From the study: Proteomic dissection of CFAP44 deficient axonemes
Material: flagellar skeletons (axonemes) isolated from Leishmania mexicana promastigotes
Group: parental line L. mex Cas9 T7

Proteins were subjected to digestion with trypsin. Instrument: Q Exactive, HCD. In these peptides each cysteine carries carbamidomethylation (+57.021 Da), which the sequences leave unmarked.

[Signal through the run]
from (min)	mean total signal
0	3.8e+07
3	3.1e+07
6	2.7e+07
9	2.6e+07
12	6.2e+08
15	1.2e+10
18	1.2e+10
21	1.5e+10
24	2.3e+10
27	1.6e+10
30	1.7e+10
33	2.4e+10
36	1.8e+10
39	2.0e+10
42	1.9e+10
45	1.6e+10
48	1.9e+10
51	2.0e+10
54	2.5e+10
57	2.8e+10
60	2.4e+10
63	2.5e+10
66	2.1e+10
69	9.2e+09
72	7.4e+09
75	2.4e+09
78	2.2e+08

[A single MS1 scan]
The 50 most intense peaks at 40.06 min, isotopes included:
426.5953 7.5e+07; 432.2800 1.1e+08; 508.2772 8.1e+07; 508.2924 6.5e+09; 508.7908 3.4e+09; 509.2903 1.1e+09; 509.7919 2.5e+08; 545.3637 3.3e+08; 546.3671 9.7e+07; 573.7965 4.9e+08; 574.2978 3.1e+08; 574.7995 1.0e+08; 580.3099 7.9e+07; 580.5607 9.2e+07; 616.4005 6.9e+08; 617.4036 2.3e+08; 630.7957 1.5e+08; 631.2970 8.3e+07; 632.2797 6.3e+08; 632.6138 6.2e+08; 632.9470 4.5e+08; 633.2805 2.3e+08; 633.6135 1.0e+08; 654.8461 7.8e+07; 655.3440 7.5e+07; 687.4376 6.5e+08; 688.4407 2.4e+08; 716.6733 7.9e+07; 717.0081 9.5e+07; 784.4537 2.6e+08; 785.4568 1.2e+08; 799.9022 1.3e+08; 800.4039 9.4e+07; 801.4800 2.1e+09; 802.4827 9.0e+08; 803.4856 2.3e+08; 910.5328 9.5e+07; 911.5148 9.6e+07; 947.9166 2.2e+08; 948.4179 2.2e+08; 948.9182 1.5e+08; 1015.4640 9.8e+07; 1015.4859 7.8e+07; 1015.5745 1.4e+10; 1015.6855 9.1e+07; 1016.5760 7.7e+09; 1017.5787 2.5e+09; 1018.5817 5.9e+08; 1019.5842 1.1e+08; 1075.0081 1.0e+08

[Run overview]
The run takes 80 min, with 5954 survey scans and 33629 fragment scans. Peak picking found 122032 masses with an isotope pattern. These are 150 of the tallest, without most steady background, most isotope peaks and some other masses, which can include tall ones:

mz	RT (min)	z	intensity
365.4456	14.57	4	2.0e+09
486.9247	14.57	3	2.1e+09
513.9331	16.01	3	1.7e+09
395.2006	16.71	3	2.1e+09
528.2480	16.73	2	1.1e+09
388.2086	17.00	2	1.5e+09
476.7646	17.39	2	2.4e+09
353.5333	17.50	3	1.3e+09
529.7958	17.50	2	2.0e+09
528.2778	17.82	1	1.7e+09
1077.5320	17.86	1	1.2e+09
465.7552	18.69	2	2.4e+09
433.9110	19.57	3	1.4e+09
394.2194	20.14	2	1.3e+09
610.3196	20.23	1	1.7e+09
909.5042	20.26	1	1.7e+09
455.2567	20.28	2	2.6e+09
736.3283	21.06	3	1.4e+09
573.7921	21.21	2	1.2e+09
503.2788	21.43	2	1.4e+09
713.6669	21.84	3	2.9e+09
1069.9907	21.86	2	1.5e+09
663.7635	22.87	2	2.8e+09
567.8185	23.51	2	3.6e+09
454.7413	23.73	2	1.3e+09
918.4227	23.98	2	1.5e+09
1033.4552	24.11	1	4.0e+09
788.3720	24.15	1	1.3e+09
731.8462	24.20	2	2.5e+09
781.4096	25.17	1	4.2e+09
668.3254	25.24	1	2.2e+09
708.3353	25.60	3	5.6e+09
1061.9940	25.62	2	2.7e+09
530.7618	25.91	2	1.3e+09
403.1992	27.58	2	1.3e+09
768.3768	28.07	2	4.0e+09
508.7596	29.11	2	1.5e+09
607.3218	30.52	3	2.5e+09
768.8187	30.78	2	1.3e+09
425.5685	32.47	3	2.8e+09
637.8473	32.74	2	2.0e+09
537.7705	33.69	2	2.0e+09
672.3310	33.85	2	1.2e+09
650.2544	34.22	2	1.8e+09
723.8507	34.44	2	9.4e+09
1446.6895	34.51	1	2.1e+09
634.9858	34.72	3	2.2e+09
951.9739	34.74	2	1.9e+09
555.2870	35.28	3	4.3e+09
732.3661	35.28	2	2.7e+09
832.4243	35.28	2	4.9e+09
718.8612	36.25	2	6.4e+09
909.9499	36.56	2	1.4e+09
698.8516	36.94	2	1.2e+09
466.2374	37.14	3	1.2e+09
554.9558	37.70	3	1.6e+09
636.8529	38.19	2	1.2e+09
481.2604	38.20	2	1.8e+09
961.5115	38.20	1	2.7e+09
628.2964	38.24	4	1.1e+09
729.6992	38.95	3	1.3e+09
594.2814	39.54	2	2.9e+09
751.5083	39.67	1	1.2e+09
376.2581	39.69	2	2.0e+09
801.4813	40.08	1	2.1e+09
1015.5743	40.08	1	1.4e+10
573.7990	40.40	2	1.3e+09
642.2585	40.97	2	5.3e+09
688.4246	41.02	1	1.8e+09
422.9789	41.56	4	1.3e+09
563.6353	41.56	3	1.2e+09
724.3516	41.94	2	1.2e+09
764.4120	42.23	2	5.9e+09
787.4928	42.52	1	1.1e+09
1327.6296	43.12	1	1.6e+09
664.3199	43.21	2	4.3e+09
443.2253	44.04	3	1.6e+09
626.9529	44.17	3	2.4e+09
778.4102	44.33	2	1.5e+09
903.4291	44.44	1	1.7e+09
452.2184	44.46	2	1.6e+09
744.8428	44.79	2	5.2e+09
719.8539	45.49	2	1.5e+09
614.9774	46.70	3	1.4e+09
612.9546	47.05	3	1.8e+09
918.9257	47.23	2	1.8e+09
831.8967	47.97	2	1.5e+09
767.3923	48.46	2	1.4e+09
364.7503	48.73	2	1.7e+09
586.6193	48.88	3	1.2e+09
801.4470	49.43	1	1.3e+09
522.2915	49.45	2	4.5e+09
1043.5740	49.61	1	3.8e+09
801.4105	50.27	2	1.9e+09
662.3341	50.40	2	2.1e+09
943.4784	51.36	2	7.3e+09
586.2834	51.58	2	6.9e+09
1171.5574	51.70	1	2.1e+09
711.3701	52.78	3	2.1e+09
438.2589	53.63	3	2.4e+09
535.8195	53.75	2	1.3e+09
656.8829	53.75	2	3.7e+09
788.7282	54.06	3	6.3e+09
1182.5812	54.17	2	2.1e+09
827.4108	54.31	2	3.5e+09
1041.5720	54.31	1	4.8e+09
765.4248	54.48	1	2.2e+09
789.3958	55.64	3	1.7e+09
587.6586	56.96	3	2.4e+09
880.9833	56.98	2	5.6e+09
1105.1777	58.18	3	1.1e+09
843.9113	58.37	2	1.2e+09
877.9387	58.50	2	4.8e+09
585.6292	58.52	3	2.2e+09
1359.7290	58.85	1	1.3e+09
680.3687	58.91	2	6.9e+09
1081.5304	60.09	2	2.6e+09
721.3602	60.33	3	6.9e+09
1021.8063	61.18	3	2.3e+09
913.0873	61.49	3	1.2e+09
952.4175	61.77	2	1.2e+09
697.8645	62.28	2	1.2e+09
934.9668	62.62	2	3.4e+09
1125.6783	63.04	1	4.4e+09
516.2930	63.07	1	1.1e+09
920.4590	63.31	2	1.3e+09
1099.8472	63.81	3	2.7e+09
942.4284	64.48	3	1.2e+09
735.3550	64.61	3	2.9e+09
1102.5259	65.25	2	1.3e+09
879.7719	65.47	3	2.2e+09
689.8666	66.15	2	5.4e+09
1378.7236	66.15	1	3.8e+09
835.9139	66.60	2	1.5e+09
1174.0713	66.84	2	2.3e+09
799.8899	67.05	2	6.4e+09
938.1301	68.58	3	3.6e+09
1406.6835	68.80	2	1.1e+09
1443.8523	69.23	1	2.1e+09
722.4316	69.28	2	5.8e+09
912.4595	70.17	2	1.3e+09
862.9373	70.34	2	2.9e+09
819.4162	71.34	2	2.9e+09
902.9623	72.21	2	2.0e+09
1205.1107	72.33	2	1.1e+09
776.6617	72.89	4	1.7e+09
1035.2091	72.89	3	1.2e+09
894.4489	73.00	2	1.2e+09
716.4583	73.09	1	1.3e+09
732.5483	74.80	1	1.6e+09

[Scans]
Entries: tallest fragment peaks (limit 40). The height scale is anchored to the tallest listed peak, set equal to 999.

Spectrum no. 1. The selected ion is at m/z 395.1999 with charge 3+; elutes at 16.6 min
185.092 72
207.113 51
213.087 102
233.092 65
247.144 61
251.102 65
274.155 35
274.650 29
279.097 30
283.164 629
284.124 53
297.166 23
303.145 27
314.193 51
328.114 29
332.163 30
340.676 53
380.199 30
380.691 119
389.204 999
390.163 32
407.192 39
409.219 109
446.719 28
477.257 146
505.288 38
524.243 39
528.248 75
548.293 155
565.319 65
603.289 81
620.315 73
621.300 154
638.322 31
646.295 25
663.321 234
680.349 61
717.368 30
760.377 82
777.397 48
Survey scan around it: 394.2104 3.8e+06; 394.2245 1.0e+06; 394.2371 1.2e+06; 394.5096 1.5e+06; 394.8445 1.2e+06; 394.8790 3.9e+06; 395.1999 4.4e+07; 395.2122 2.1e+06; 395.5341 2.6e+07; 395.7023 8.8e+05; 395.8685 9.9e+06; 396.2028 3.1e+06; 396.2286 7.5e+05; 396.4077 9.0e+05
ID: KYDPDAYRR, 0.99
Source protein: Microtubule-associated protein (LMXM_05_0380, E9AKE4)
Marked peaks:
- int. DP-CO, 185.092
- int. DP, 213.087
- int. YD-CO, 251.102
- b2-H2O, 274.155
- y4-NH3 2+, 274.650
- int. YD, 279.097
- y4 2+, 283.164
- int. PDA, 284.124
- y2-NH3, 314.193
- int. DPD, 328.114
- y5-NH3 2+, 332.163
- y5 2+, 340.676
- y6-H2O 2+, 380.199
- y6-NH3 2+, 380.691
- y6 2+, 389.204
- b3-NH3, 390.163
- b3, 407.192
- y7 2+, 446.719
- y3-NH3, 477.257
- y8 2+, 528.248
- y4-NH3, 548.293
- y4, 565.319
- int. PDAYR, 603.289
- y5-NH3, 663.321
- y5, 680.349
- y6-NH3, 760.377
- y6, 777.397

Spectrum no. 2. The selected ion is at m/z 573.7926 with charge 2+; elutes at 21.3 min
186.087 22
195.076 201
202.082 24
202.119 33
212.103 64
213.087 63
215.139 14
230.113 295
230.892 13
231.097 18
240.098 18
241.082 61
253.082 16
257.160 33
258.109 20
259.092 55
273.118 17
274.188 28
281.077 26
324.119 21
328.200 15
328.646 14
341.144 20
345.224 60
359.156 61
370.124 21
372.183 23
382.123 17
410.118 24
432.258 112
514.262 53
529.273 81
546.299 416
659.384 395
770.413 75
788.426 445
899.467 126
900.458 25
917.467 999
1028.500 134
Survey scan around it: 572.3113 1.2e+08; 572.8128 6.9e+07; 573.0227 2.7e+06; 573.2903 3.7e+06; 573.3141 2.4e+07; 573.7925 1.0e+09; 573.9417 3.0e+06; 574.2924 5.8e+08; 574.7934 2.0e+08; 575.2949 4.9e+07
ID: TQEEINSAVR, 0.99
Source protein: Uncharacterized protein (LMXM_19_1160, E9AS67)
Marked peaks:
- int. NS, 202.082
- a2, 202.119
- b2-H2O, 212.103
- b2-NH3, 213.087
- b2, 230.113
- int. EE-CO, 231.097
- int. QE-H2O, 240.098
- int. EE-H2O, 241.082
- y2-NH3, 257.160
- int. QE, 258.109
- int. EE, 259.092
- int. NSA, 273.118
- y2, 274.188
- y3-NH3, 328.200
- b3-H2O, 341.144
- y3, 345.224
- b3, 359.156
- y4, 432.258
- y9-H2O 2+, 514.262
- y5-NH3, 529.273
- y5, 546.299
- y6, 659.384
- y7-H2O, 770.413
- y7, 788.426
- y8, 917.467
- y9-NH3, 1028.500

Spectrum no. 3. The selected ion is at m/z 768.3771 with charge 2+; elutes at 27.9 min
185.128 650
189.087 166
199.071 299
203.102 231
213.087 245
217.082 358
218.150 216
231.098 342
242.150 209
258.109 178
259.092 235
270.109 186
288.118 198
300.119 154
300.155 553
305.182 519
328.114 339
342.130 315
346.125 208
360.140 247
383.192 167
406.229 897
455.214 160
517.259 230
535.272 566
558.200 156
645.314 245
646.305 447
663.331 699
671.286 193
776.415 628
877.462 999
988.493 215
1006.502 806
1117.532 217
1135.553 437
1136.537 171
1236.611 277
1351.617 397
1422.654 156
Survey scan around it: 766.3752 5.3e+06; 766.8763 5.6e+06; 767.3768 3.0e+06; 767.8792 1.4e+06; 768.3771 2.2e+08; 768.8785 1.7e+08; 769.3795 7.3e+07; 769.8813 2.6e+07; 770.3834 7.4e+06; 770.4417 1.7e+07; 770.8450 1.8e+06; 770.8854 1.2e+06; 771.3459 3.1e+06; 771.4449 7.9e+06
ID: LADTEETLQETSAK, 0.99
Source protein: Kinesin (LMXM_16_1460, E9AQV9)
Marked peaks:
- b2, 185.128
- int. TS, 189.087
- int. DT-H2O, 199.071
- int. TE-CO, 203.102
- int. TE-H2O, 213.087
- int. DT, 217.082
- y2, 218.150
- int. TE, 231.098
- int. LQ, 242.150
- int. QE, 258.109
- int. EE, 259.092
- int. ADT-H2O, 270.109
- int. ADT, 288.118
- b3, 300.155
- y3, 305.182
- int. DTE-H2O, 328.114
- int. TEE-H2O, 342.130
- int. DTE, 346.125
- int. TEE, 360.140
- b4-H2O, 383.192
- y4, 406.229
- y5-H2O, 517.259
- y5, 535.272
- y6-H2O, 645.314
- y6-NH3, 646.305
- y6, 663.331
- y7, 776.415
- y8, 877.462
- y9-H2O, 988.493
- y9, 1006.502
- y10-H2O, 1117.532
- y10, 1135.553
- y12, 1351.617
- y13, 1422.654

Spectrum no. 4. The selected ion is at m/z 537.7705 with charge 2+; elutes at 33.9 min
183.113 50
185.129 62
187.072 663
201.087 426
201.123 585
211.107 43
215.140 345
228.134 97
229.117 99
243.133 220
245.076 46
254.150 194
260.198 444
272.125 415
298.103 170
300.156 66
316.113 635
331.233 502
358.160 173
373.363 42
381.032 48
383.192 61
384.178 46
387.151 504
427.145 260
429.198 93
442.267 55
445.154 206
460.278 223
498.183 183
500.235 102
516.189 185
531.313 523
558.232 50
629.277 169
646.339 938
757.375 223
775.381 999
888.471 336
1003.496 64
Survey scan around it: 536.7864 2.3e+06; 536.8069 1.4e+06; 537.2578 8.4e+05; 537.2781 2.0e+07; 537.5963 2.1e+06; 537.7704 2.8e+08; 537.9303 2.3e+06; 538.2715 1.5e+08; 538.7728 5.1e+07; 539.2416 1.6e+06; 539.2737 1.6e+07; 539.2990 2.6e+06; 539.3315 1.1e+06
ID: ADLEDAEALK, 0.99
Source protein: Paraflagellar rod protein 2C (LMXM_16_1430, E9AQV6)
Marked peaks:
- int. AL, 185.129
- b2, 187.072
- int. AE, 201.087
- int. DL-CO, 201.123
- int. LE-CO, 215.140
- int. DL, 229.117
- int. LE, 243.133
- int. ED, 245.076
- y2, 260.198
- int. AEA, 272.125
- int. EDA-H2O, 298.103
- b3, 300.156
- int. EDA, 316.113
- y3, 331.233
- int. DLE, 358.160
- int. DAEA, 387.151
- b4, 429.198
- y4-H2O, 442.267
- int. EDAE, 445.154
- y4, 460.278
- y5, 531.313
- y6, 646.339
- y7-H2O, 757.375
- y7, 775.381
- y8, 888.471
- y9, 1003.496

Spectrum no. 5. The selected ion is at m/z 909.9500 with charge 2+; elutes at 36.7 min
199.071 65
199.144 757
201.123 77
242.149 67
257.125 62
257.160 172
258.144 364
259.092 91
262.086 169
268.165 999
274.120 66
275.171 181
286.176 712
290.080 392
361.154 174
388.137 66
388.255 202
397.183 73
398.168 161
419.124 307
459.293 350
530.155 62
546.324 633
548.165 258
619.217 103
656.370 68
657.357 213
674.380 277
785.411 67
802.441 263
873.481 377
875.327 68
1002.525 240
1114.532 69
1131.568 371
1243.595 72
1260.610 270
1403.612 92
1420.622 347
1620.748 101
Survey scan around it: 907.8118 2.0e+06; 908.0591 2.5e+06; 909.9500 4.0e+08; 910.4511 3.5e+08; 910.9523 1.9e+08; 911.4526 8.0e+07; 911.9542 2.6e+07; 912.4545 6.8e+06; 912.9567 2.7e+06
ID: VVSICEEEAQQSALQK, 0.99
Source protein: Uncharacterized protein (LMXM_22_0730, E9AVQ7)
Marked peaks:
- b2, 199.144
- int. SI, 201.123
- int. LQ, 242.149
- int. QQ, 257.125
- y2-H2O, 257.160
- y2-NH3, 258.144
- int. EE, 259.092
- int. CE-CO, 262.086
- b3-H2O, 268.165
- int. IC, 274.120
- y2, 275.171
- b3, 286.176
- int. CE, 290.080
- int. SIC, 361.154
- int. EEE, 388.137
- y3, 388.255
- int. CEE, 419.124
- y4, 459.293
- y5, 546.324
- int. CEEE, 548.165
- y6-H2O, 656.370
- y6-NH3, 657.357
- y6, 674.380
- y7-NH3, 785.411
- y7, 802.441
- y8, 873.481
- y9, 1002.525
- y10-NH3, 1114.532
- y10, 1131.568
- y11-NH3, 1243.595
- y11, 1260.610
- y12-NH3, 1403.612
- y12, 1420.622
- y14, 1620.748

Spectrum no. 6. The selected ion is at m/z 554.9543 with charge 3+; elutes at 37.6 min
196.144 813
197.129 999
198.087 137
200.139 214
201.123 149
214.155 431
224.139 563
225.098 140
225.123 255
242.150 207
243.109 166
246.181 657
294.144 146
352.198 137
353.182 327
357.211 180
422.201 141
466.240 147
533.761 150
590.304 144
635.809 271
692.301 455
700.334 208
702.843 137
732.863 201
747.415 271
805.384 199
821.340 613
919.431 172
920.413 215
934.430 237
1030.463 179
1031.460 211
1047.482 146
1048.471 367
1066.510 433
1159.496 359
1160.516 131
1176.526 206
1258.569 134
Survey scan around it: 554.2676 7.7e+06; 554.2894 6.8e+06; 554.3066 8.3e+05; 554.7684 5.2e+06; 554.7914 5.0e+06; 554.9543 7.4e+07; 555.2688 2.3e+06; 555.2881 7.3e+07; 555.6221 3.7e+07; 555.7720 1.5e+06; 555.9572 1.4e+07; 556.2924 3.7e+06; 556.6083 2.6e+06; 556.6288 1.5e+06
ID: QLQNLGTDRFDEVK, 0.90
Source protein: Paraflagellar rod protein 1D (LMXM_08_29_1760, E9ALP7)
Marked peaks:
- a2, 214.155
- b2-H2O, 224.139
- b2-NH3, 225.123
- b2, 242.150
- y2, 246.181
- b3-H2O, 352.198
- b3-NH3, 353.182
- y3-H2O, 357.211
- b4-H2O, 466.240
- y9 2+, 533.761
- y10 2+, 590.304
- b11-H2O 2+, 635.809
- b12-H2O 2+, 700.334
- y12-NH3 2+, 702.843
- y9, 1066.510

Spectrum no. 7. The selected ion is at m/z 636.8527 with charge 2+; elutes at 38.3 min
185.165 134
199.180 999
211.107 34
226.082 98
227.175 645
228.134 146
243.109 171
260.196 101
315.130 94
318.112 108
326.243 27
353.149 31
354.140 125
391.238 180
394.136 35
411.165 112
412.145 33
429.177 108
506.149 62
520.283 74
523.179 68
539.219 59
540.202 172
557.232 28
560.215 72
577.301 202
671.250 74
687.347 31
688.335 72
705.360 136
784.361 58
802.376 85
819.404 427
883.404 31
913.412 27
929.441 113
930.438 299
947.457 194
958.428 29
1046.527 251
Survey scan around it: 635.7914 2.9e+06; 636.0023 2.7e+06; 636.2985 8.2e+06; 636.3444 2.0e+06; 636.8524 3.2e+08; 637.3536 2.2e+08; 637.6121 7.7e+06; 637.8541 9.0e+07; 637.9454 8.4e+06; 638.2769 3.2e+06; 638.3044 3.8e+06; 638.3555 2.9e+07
ID: LLVQNQGEMIK, 0.99
Source protein: ADP/ATP translocase (LMXM_19_0200, E9ARX1)
Marked peaks:
- a2, 199.180
- b2, 227.175
- int. VQ, 228.134
- int. QN, 243.109
- y2, 260.196
- int. QGE, 315.130
- int. GEM, 318.112
- b3, 326.243
- y3, 391.238
- y4, 520.283
- y5, 577.301
- y6-H2O, 687.347
- y6-NH3, 688.335
- y6, 705.360
- y7-NH3, 802.376
- y7, 819.404
- y8-H2O, 929.441
- y8-NH3, 930.438
- y8, 947.457
- y9, 1046.527

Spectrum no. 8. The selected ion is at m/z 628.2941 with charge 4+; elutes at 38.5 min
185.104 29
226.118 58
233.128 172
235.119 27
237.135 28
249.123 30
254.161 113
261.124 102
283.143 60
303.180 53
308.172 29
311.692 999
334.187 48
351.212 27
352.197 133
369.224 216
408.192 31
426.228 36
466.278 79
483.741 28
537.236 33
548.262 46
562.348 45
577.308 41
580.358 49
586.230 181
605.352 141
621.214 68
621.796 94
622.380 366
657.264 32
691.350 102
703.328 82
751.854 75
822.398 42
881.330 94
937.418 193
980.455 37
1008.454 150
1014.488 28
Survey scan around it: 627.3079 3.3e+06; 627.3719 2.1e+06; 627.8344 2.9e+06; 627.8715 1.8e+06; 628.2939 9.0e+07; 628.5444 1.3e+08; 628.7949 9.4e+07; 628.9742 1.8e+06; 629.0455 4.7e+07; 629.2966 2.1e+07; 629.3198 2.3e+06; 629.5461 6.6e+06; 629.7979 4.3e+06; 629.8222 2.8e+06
ID: ITHPQGGMDAPYFEDNDPRPPR, 0.99
Source protein: Flagellum targeting protein kharon1 (LMXM_36_5850, E9AU20)
Marked peaks:
- int. PQ, 226.118
- int. PY-CO, 233.128
- int. HP, 235.119
- y2-H2O, 254.161
- int. PY, 261.124
- y5-NH3 2+, 303.180
- y5 2+, 311.692
- b3-H2O, 334.187
- y3-H2O, 351.212
- b3, 352.197
- y3, 369.224
- int. PYF, 408.192
- y7 2+, 426.228
- y8 2+, 483.741
- int. PYFE, 537.236
- y9 2+, 548.262
- b5, 577.308
- int. PQGGMD, 586.230
- y5-NH3, 605.352
- y10 2+, 621.796
- y5, 622.380
- b7, 691.350
- y11 2+, 703.328
- y12 2+, 751.854
- b8, 822.398
- b9, 937.418
- a10, 980.455
- b10, 1008.454

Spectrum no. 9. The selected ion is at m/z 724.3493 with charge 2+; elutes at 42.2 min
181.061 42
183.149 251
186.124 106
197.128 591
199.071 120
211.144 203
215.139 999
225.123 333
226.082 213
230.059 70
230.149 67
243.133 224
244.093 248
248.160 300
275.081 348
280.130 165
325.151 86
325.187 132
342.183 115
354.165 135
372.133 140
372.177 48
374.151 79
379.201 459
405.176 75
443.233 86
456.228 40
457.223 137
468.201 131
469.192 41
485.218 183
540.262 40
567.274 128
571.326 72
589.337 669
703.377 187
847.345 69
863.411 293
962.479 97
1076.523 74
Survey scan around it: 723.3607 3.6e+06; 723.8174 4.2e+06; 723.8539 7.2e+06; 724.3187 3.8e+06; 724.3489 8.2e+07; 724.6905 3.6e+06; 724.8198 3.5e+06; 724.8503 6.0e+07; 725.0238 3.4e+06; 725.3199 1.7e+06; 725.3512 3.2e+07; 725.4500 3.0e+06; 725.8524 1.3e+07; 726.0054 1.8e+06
ID: ELENVCNPIMTK, 0.99
Source protein: Heat shock 70 kDa protein (LMXM_28_2770, E9B099)
Marked peaks:
- int. PI-CO, 183.149
- int. PI, 211.144
- a2, 215.139
- b2-H2O, 225.123
- int. EN-H2O, 226.082
- y2-H2O, 230.149
- b2, 243.133
- int. EN, 244.093
- y2, 248.160
- int. CN, 275.081
- int. NPI, 325.187
- int. PIM, 342.183
- b3-H2O, 354.165
- int. CNP, 372.133
- b3, 372.177
- int. NVC, 374.151
- y3, 379.201
- int. PIMT, 443.233
- int. NPIM, 456.228
- b4-NH3, 469.192
- int. CNPI, 485.218
- b5-H2O, 567.274
- y5-H2O, 571.326
- y5, 589.337
- y6, 703.377
- y7, 863.411
- y8, 962.479
- y9, 1076.523

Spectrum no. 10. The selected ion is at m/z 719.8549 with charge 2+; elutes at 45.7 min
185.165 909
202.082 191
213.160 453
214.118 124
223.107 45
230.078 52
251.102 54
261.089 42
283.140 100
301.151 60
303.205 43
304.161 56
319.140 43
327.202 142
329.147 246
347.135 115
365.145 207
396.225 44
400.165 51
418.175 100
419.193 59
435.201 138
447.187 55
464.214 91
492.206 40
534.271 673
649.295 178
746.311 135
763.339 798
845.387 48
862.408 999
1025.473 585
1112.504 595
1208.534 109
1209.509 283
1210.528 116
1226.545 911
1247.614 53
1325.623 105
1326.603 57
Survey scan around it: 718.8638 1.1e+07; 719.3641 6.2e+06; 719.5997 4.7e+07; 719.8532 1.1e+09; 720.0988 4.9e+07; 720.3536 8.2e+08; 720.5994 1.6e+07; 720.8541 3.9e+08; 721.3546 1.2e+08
ID: IVNSYVNDVMER, 0.99
Source protein: Histone H2B (LMXM_17_1220, E9AR94)
Marked peaks:
- a2, 185.165
- int. NS, 202.082
- b2, 213.160
- int. VN, 214.118
- int. SY-CO, 223.107
- int. ND, 230.078
- int. SY, 251.102
- int. ME, 261.089
- int. VNS-H2O, 283.140
- int. VNS, 301.151
- y2, 304.161
- b3, 327.202
- int. VND, 329.147
- int. NSY-H2O, 347.135
- int. NSY, 365.145
- b4-H2O, 396.225
- y3-NH3, 418.175
- y3, 435.201
- int. VNSY, 464.214
- int. YVND, 492.206
- y4, 534.271
- y5, 649.295
- y6-NH3, 746.311
- y6, 763.339
- y7-NH3, 845.387
- y7, 862.408
- y8, 1025.473
- y9, 1112.504
- y10-H2O, 1208.534
- y10-NH3, 1209.509
- y10, 1226.545
- y11, 1325.623

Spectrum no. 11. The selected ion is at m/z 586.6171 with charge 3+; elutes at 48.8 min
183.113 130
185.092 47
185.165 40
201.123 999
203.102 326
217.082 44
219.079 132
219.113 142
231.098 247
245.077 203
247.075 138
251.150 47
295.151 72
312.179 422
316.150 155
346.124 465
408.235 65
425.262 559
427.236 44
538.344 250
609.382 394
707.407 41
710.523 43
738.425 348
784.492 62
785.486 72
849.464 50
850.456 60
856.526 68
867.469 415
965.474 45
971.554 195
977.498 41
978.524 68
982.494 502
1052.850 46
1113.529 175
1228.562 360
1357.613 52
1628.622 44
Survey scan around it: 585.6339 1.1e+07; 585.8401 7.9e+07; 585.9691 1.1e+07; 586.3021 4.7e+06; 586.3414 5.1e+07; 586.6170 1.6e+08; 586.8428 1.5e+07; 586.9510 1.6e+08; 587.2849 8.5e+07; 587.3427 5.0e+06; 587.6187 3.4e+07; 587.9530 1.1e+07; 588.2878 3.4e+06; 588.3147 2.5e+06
ID: SLVTEDMDEEAILHR, 0.99
Source protein: Calpain catalytic domain-containing protein (LmxM_30_0440_1, E8NHG6)
Marked peaks:
- b2-H2O, 183.113
- b2, 201.123
- int. TE-CO, 203.102
- int. ED-CO, 217.082
- int. DM-CO, 219.079
- int. TE, 231.098
- int. ED, 245.077
- int. DM, 247.075
- int. LH, 251.150
- y2-NH3, 295.151
- y2, 312.179
- int. TED, 346.124
- y3-NH3, 408.235
- y3, 425.262
- y4, 538.344
- y5, 609.382
- y6, 738.425
- y7-H2O, 849.464
- y7, 867.469
- y8-NH3, 965.474
- y8, 982.494
- y9, 1113.529
- y10, 1228.562
- y11, 1357.613

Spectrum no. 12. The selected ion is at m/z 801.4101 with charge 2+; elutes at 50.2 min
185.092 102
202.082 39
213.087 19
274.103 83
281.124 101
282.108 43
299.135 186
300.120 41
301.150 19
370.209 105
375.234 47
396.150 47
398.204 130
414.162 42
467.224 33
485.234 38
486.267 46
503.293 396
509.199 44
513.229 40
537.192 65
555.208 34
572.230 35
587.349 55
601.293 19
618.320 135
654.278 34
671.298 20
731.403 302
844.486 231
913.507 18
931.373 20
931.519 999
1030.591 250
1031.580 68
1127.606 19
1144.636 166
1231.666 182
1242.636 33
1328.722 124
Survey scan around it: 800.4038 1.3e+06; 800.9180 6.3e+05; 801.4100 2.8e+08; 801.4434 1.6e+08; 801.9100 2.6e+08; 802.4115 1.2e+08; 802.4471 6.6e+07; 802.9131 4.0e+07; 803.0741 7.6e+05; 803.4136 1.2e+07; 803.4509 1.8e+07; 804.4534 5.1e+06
ID: SADPSNVSILDQSLR, 0.99
Source protein: Flagellar attachment zone protein 1 conserved domain-containing protein (LMXM_26_1960, E9AYH6)
Marked peaks:
- int. PS, 185.092
- int. SN, 202.082
- int. DP, 213.087
- b3, 274.103
- int. PSN-H2O, 281.124
- int. DPS-H2O, 282.108
- int. PSN, 299.135
- int. DPS, 300.120
- int. SNV, 301.150
- y3, 375.234
- int. PSNV, 398.204
- int. DPSN, 414.162
- int. PSNVS, 485.234
- y4-NH3, 486.267
- y4, 503.293
- b6-NH3, 555.208
- b6, 572.230
- y5-NH3, 601.293
- y5, 618.320
- b7-NH3, 654.278
- b7, 671.298
- y6, 731.403
- y7, 844.486
- y8-H2O, 913.507
- y8, 931.519
- y9, 1030.591
- y10-NH3, 1127.606
- y10, 1144.636
- y11, 1231.666
- y12, 1328.722

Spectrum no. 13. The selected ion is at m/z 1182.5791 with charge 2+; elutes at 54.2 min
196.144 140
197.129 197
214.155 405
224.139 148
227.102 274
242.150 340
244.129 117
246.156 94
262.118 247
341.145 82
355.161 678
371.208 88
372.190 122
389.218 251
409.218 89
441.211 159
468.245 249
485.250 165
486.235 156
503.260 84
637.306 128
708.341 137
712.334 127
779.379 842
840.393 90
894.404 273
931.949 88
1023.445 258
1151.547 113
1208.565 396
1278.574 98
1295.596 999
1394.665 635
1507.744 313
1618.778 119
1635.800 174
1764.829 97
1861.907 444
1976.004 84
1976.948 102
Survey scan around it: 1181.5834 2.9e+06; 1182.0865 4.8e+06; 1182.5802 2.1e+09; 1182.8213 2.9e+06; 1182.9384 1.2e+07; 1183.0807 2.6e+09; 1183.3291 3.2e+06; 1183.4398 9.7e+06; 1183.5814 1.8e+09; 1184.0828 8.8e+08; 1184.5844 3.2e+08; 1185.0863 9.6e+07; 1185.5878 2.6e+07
ID: QLFNPEQLVSGKEDAANNYAR, 0.99
Source protein: Tubulin alpha chain (LMXM_13_0280, E9AP62)
Marked peaks:
- a2, 214.155
- b2-H2O, 224.139
- int. PE, 227.102
- b2, 242.150
- int. VSG, 244.129
- y2, 246.156
- int. FN, 262.118
- int. NPE, 341.145
- int. PEQ, 355.161
- b3-H2O, 371.208
- b3-NH3, 372.190
- b3, 389.218
- y3, 409.218
- int. PEQL, 468.245
- b4-H2O, 485.250
- b4-NH3, 486.235
- b4, 503.260
- y5, 637.306
- y6, 708.341
- b6-NH3, 712.334
- y7, 779.379
- b7-NH3, 840.393
- y8, 894.404
- y9, 1023.445
- y10, 1151.547
- y11, 1208.565
- y12-NH3, 1278.574
- y12, 1295.596
- y13, 1394.665
- y14, 1507.744
- y15-NH3, 1618.778
- y15, 1635.800
- y17, 1861.907

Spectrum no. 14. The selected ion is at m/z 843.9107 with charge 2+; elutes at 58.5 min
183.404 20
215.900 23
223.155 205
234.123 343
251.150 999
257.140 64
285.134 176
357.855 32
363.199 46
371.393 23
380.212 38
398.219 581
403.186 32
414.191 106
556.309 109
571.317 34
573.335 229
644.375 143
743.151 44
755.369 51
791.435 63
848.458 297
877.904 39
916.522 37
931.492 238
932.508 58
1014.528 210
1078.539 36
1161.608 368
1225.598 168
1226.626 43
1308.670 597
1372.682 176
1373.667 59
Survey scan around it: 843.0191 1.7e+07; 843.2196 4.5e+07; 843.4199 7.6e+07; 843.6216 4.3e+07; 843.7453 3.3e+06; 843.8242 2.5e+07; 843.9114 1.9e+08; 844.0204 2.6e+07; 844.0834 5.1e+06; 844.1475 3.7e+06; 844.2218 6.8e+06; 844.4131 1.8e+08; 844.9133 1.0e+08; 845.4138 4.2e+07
ID: LHFFM[Oxidation]M[Oxidation]GFAPLTSR, 0.99
Source protein: Tubulin beta chain (LMXM_32_0794, E9B3R4)
Marked peaks:
- a2, 223.155
- b2, 251.150
- int. HF-CO, 257.140
- int. HF, 285.134
- y3, 363.199
- b3-H2O, 380.212
- b3, 398.219
- y5-NH3, 556.309
- y5, 573.335
- y6, 644.375
- y7, 791.435
- y8, 848.458
- y10-CH4SO, 1078.539
- y11-CH4SO, 1225.598

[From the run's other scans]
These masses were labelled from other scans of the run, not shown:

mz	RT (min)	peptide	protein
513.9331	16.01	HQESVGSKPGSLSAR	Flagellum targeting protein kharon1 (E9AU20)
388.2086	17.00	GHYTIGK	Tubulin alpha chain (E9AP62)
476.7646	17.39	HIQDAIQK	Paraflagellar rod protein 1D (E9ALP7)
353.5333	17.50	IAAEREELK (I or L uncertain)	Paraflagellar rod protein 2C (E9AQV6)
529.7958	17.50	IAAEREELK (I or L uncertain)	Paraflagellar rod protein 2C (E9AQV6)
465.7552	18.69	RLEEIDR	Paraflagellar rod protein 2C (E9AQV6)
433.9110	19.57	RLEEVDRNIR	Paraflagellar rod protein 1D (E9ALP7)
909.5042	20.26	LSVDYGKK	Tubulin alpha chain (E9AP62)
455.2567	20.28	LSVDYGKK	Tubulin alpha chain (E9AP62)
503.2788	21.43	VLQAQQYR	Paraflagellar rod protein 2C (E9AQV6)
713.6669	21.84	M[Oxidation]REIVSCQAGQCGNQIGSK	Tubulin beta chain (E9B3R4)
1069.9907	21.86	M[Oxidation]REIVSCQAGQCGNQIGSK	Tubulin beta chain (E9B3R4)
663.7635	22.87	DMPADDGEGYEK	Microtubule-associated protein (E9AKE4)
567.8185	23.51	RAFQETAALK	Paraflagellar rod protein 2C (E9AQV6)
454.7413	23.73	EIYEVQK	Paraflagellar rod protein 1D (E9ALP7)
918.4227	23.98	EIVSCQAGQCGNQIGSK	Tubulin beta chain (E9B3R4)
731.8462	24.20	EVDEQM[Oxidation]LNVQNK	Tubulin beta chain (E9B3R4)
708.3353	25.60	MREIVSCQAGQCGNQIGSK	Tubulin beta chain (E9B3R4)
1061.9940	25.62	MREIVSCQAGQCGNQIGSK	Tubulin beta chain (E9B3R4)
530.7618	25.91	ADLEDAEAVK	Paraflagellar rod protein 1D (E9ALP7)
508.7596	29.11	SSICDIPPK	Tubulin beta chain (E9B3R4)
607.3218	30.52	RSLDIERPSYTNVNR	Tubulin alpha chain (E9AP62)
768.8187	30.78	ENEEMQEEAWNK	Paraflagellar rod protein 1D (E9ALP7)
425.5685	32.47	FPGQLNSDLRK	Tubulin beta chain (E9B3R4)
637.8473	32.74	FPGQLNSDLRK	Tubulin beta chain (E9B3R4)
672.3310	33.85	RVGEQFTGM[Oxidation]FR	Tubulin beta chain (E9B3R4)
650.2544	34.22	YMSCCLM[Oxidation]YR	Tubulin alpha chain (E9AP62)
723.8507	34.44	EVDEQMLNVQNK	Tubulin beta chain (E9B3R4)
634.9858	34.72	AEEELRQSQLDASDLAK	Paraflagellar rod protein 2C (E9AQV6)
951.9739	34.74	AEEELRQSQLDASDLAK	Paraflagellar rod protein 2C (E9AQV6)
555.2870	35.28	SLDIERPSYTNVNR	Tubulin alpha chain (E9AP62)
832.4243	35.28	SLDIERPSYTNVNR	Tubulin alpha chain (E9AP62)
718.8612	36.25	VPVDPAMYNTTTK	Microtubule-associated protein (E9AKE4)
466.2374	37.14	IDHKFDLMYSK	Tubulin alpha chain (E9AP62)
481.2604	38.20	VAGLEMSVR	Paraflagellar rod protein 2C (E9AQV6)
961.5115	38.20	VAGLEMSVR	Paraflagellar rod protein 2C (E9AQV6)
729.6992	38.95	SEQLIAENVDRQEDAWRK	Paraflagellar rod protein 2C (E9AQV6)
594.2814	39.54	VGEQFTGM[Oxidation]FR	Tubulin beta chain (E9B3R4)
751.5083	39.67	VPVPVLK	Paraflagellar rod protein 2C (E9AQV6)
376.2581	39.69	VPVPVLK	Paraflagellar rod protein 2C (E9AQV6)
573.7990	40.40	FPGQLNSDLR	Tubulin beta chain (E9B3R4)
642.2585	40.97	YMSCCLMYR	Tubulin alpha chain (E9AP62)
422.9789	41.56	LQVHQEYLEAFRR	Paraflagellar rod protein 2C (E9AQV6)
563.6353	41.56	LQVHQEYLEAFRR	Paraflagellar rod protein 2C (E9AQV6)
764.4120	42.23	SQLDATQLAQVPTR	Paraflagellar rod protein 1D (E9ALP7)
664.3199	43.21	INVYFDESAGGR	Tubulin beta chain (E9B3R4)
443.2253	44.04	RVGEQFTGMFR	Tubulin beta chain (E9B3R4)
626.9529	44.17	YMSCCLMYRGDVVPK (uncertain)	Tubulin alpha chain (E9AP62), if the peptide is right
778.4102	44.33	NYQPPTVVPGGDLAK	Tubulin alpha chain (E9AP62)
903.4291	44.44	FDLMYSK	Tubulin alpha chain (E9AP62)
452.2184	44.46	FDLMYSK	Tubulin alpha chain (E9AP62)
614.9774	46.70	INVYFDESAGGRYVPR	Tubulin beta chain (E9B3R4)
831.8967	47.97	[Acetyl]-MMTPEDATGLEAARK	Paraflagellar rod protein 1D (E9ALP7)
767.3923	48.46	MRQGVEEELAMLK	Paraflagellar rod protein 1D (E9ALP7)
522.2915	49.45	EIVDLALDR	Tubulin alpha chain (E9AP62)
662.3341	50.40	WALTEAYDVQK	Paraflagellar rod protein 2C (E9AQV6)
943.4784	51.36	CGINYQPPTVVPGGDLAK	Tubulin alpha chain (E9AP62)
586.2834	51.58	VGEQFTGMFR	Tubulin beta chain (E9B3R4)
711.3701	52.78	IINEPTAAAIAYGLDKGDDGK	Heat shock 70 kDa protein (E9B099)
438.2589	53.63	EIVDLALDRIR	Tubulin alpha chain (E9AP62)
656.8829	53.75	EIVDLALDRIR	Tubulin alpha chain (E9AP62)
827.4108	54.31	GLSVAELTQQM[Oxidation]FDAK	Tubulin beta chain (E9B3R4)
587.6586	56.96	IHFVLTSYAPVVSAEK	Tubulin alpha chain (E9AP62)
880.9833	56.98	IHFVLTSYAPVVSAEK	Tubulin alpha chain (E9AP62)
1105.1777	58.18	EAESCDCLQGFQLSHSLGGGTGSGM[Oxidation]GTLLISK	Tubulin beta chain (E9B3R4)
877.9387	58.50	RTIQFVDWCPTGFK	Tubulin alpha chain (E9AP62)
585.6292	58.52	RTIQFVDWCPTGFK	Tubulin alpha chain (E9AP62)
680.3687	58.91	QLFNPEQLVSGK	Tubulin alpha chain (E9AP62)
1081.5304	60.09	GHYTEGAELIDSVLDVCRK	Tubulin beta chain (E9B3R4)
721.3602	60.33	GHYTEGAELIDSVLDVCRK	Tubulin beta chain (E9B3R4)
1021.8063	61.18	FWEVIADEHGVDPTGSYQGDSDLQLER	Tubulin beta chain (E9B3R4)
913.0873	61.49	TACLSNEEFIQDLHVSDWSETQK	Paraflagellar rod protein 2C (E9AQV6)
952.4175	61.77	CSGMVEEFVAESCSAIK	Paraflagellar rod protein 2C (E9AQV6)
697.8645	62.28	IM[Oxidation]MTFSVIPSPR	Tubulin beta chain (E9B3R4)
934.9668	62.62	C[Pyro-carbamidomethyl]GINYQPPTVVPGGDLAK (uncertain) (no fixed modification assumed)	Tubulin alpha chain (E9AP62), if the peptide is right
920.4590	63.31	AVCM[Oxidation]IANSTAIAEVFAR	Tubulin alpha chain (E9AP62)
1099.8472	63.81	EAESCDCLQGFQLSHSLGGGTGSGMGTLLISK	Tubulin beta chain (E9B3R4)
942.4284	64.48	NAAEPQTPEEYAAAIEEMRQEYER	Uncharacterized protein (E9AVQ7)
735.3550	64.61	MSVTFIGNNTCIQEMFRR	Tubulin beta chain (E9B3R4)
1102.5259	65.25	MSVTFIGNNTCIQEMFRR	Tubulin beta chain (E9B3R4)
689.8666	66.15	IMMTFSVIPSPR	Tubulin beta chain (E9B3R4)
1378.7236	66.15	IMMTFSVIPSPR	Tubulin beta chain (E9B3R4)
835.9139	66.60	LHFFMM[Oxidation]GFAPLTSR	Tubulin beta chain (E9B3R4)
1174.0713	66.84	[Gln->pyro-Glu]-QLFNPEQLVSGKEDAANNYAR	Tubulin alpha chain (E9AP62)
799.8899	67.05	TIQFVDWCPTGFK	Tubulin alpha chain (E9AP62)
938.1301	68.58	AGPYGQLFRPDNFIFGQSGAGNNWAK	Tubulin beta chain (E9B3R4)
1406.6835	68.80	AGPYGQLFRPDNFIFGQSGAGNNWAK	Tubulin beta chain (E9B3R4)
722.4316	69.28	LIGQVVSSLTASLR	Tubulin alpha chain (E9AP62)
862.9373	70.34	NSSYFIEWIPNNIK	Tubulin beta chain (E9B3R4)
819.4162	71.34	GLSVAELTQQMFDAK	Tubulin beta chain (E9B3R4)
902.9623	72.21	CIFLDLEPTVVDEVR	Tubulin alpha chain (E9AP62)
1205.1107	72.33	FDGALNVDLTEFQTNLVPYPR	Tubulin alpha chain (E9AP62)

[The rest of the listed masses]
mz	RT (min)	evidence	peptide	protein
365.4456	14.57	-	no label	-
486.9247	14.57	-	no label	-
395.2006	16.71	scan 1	KYDPDAYRR	Microtubule-associated protein (E9AKE4)
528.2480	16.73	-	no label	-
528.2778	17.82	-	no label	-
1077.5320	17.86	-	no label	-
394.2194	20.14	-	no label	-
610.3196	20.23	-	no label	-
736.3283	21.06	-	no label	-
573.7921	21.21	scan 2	TQEEINSAVR	Uncharacterized protein (E9AS67)
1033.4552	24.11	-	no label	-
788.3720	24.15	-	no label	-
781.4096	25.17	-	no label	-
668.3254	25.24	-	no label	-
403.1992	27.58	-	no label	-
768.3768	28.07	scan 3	LADTEETLQETSAK	Kinesin (E9AQV9)
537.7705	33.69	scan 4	ADLEDAEALK	Paraflagellar rod protein 2C (E9AQV6)
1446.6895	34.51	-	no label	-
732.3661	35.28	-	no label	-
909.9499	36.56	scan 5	VVSICEEEAQQSALQK	Uncharacterized protein (E9AVQ7)
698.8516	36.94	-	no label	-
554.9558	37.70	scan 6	QLQNLGTDRFDEVK	Paraflagellar rod protein 1D (E9ALP7)
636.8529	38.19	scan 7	LLVQNQGEMIK	ADP/ATP translocase (E9ARX1)
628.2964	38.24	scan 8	ITHPQGGMDAPYFEDNDPRPPR	Flagellum targeting protein kharon1 (E9AU20)
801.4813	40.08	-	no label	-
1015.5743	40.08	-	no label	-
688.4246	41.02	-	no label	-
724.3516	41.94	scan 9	ELENVCNPIMTK	Heat shock 70 kDa protein (E9B099)
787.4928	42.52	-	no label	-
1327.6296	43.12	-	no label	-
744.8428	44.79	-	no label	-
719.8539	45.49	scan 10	IVNSYVNDVMER	Histone H2B (E9AR94)
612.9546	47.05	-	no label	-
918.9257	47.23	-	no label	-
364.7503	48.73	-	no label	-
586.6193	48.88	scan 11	SLVTEDMDEEAILHR	Calpain catalytic domain-containing protein (E8NHG6)
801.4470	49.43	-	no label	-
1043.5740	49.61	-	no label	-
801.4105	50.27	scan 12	SADPSNVSILDQSLR	Flagellar attachment zone protein 1 conserved domain-containing protein (E9AYH6)
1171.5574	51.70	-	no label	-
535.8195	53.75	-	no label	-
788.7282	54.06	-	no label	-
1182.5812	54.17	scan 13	QLFNPEQLVSGKEDAANNYAR	Tubulin alpha chain (E9AP62)
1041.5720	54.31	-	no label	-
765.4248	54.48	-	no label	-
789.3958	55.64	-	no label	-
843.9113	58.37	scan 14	LHFFM[Oxidation]M[Oxidation]GFAPLTSR	Tubulin beta chain (E9B3R4)
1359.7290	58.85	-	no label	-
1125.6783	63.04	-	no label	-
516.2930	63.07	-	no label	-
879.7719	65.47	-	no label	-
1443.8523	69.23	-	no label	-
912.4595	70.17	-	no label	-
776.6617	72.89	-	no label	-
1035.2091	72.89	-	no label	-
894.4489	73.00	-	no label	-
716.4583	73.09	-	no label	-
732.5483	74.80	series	likely an ethoxylated polymer, in a series 44.026 Da apart in neutral mass	-

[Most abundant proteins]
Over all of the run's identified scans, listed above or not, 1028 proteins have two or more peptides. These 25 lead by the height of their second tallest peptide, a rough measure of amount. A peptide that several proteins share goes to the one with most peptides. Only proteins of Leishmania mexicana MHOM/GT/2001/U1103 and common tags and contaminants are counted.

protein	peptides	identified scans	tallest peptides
Tubulin beta chain (LMXM_32_0794, E9B3R4)	123	1471	9.4e+09 9.2e+09 7.1e+09
Tubulin alpha chain (LMXM_13_0280, E9AP62)	99	973	7.3e+09 6.9e+09 6.5e+09
Microtubule-associated protein (LMXM_05_0380, E9AKE4)	16	103	6.4e+09 2.8e+09 2.1e+09
Paraflagellar rod protein 1D (LMXM_08_29_1760, E9ALP7)	69	337	5.9e+09 2.4e+09 1.6e+09
Paraflagellar rod protein 2C (LMXM_16_1430, E9AQV6)	73	284	3.6e+09 2.4e+09 2.2e+09
Heat shock 70 kDa protein (LMXM_28_2770, E9B099)	44	160	2.1e+09 1.2e+09 1.0e+09
Uncharacterized protein (LMXM_22_0730, E9AVQ7)	41	159	1.4e+09 1.2e+09 1.1e+09
Flagellum targeting protein kharon1 (LMXM_36_5850, E9AU20)	50	222	1.7e+09 1.1e+09 9.9e+08
Uncharacterized protein (LMXM_32_2440, E9B483)	39	117	1.1e+09 1.1e+09 8.4e+08
Flagellar attachment zone protein 1 conserved domain-containing protein (LMXM_26_1960, E9AYH6)	54	139	1.9e+09 1.0e+09 9.6e+08
ADP/ATP translocase (LMXM_19_0200, E9ARX1)	26	64	1.2e+09 1.0e+09 6.4e+08
Histone H2B (LMXM_17_1220, E9AR94)	10	38	1.5e+09 1.0e+09 6.1e+08
Kinesin (LMXM_16_1460, E9AQV9)	22	43	4.0e+09 9.9e+08 4.1e+08
Calpain catalytic domain-containing protein (LmxM_30_0440_1, E8NHG6)	46	173	1.2e+09 9.4e+08 7.4e+08
Uncharacterized protein (LMXM_31_3010, E9B384)	45	110	1.1e+09 9.4e+08 6.5e+08
I/6 autoantigen-like protein (LMXM_22_1460, E9AVX8)	25	58	8.7e+08 8.4e+08 5.7e+08
Kinetoplastid membrane protein-11 (LMXM_34_2210, E9B6A0)	6	27	1.1e+09 7.8e+08 1.6e+08
Histone H2A (LMXM_08_29_1720, E9ALP9)	6	21	7.8e+08 7.7e+08 6.9e+08
Keratin, type II cytoskeletal 1 (KRT1, P04264, Homo sapiens), a common contaminant	46	92	8.1e+08 7.5e+08 5.0e+08
C2 domain-containing protein (LMXM_14_1440, E9APZ2)	37	106	1.1e+09 7.3e+08 6.0e+08
Elongation factor 1-alpha (LMXM_17_0080, E9ARD0)	30	72	6.0e+08 5.9e+08 4.7e+08
Uncharacterized protein (LMXM_19_1160, E9AS67)	22	64	1.2e+09 5.9e+08 5.9e+08
Beta-lactoglobulin (LGB, P02754, Bos taurus), a common contaminant	10	30	1.1e+09 5.9e+08 3.4e+08
Paraflagellar rod component (LMXM_36_4230, E9ATK7)	51	95	6.0e+08 5.4e+08 4.7e+08
Uncharacterized protein (LMXM_31_0350, E9B2F6)	33	71	5.8e+08 5.1e+08 3.6e+08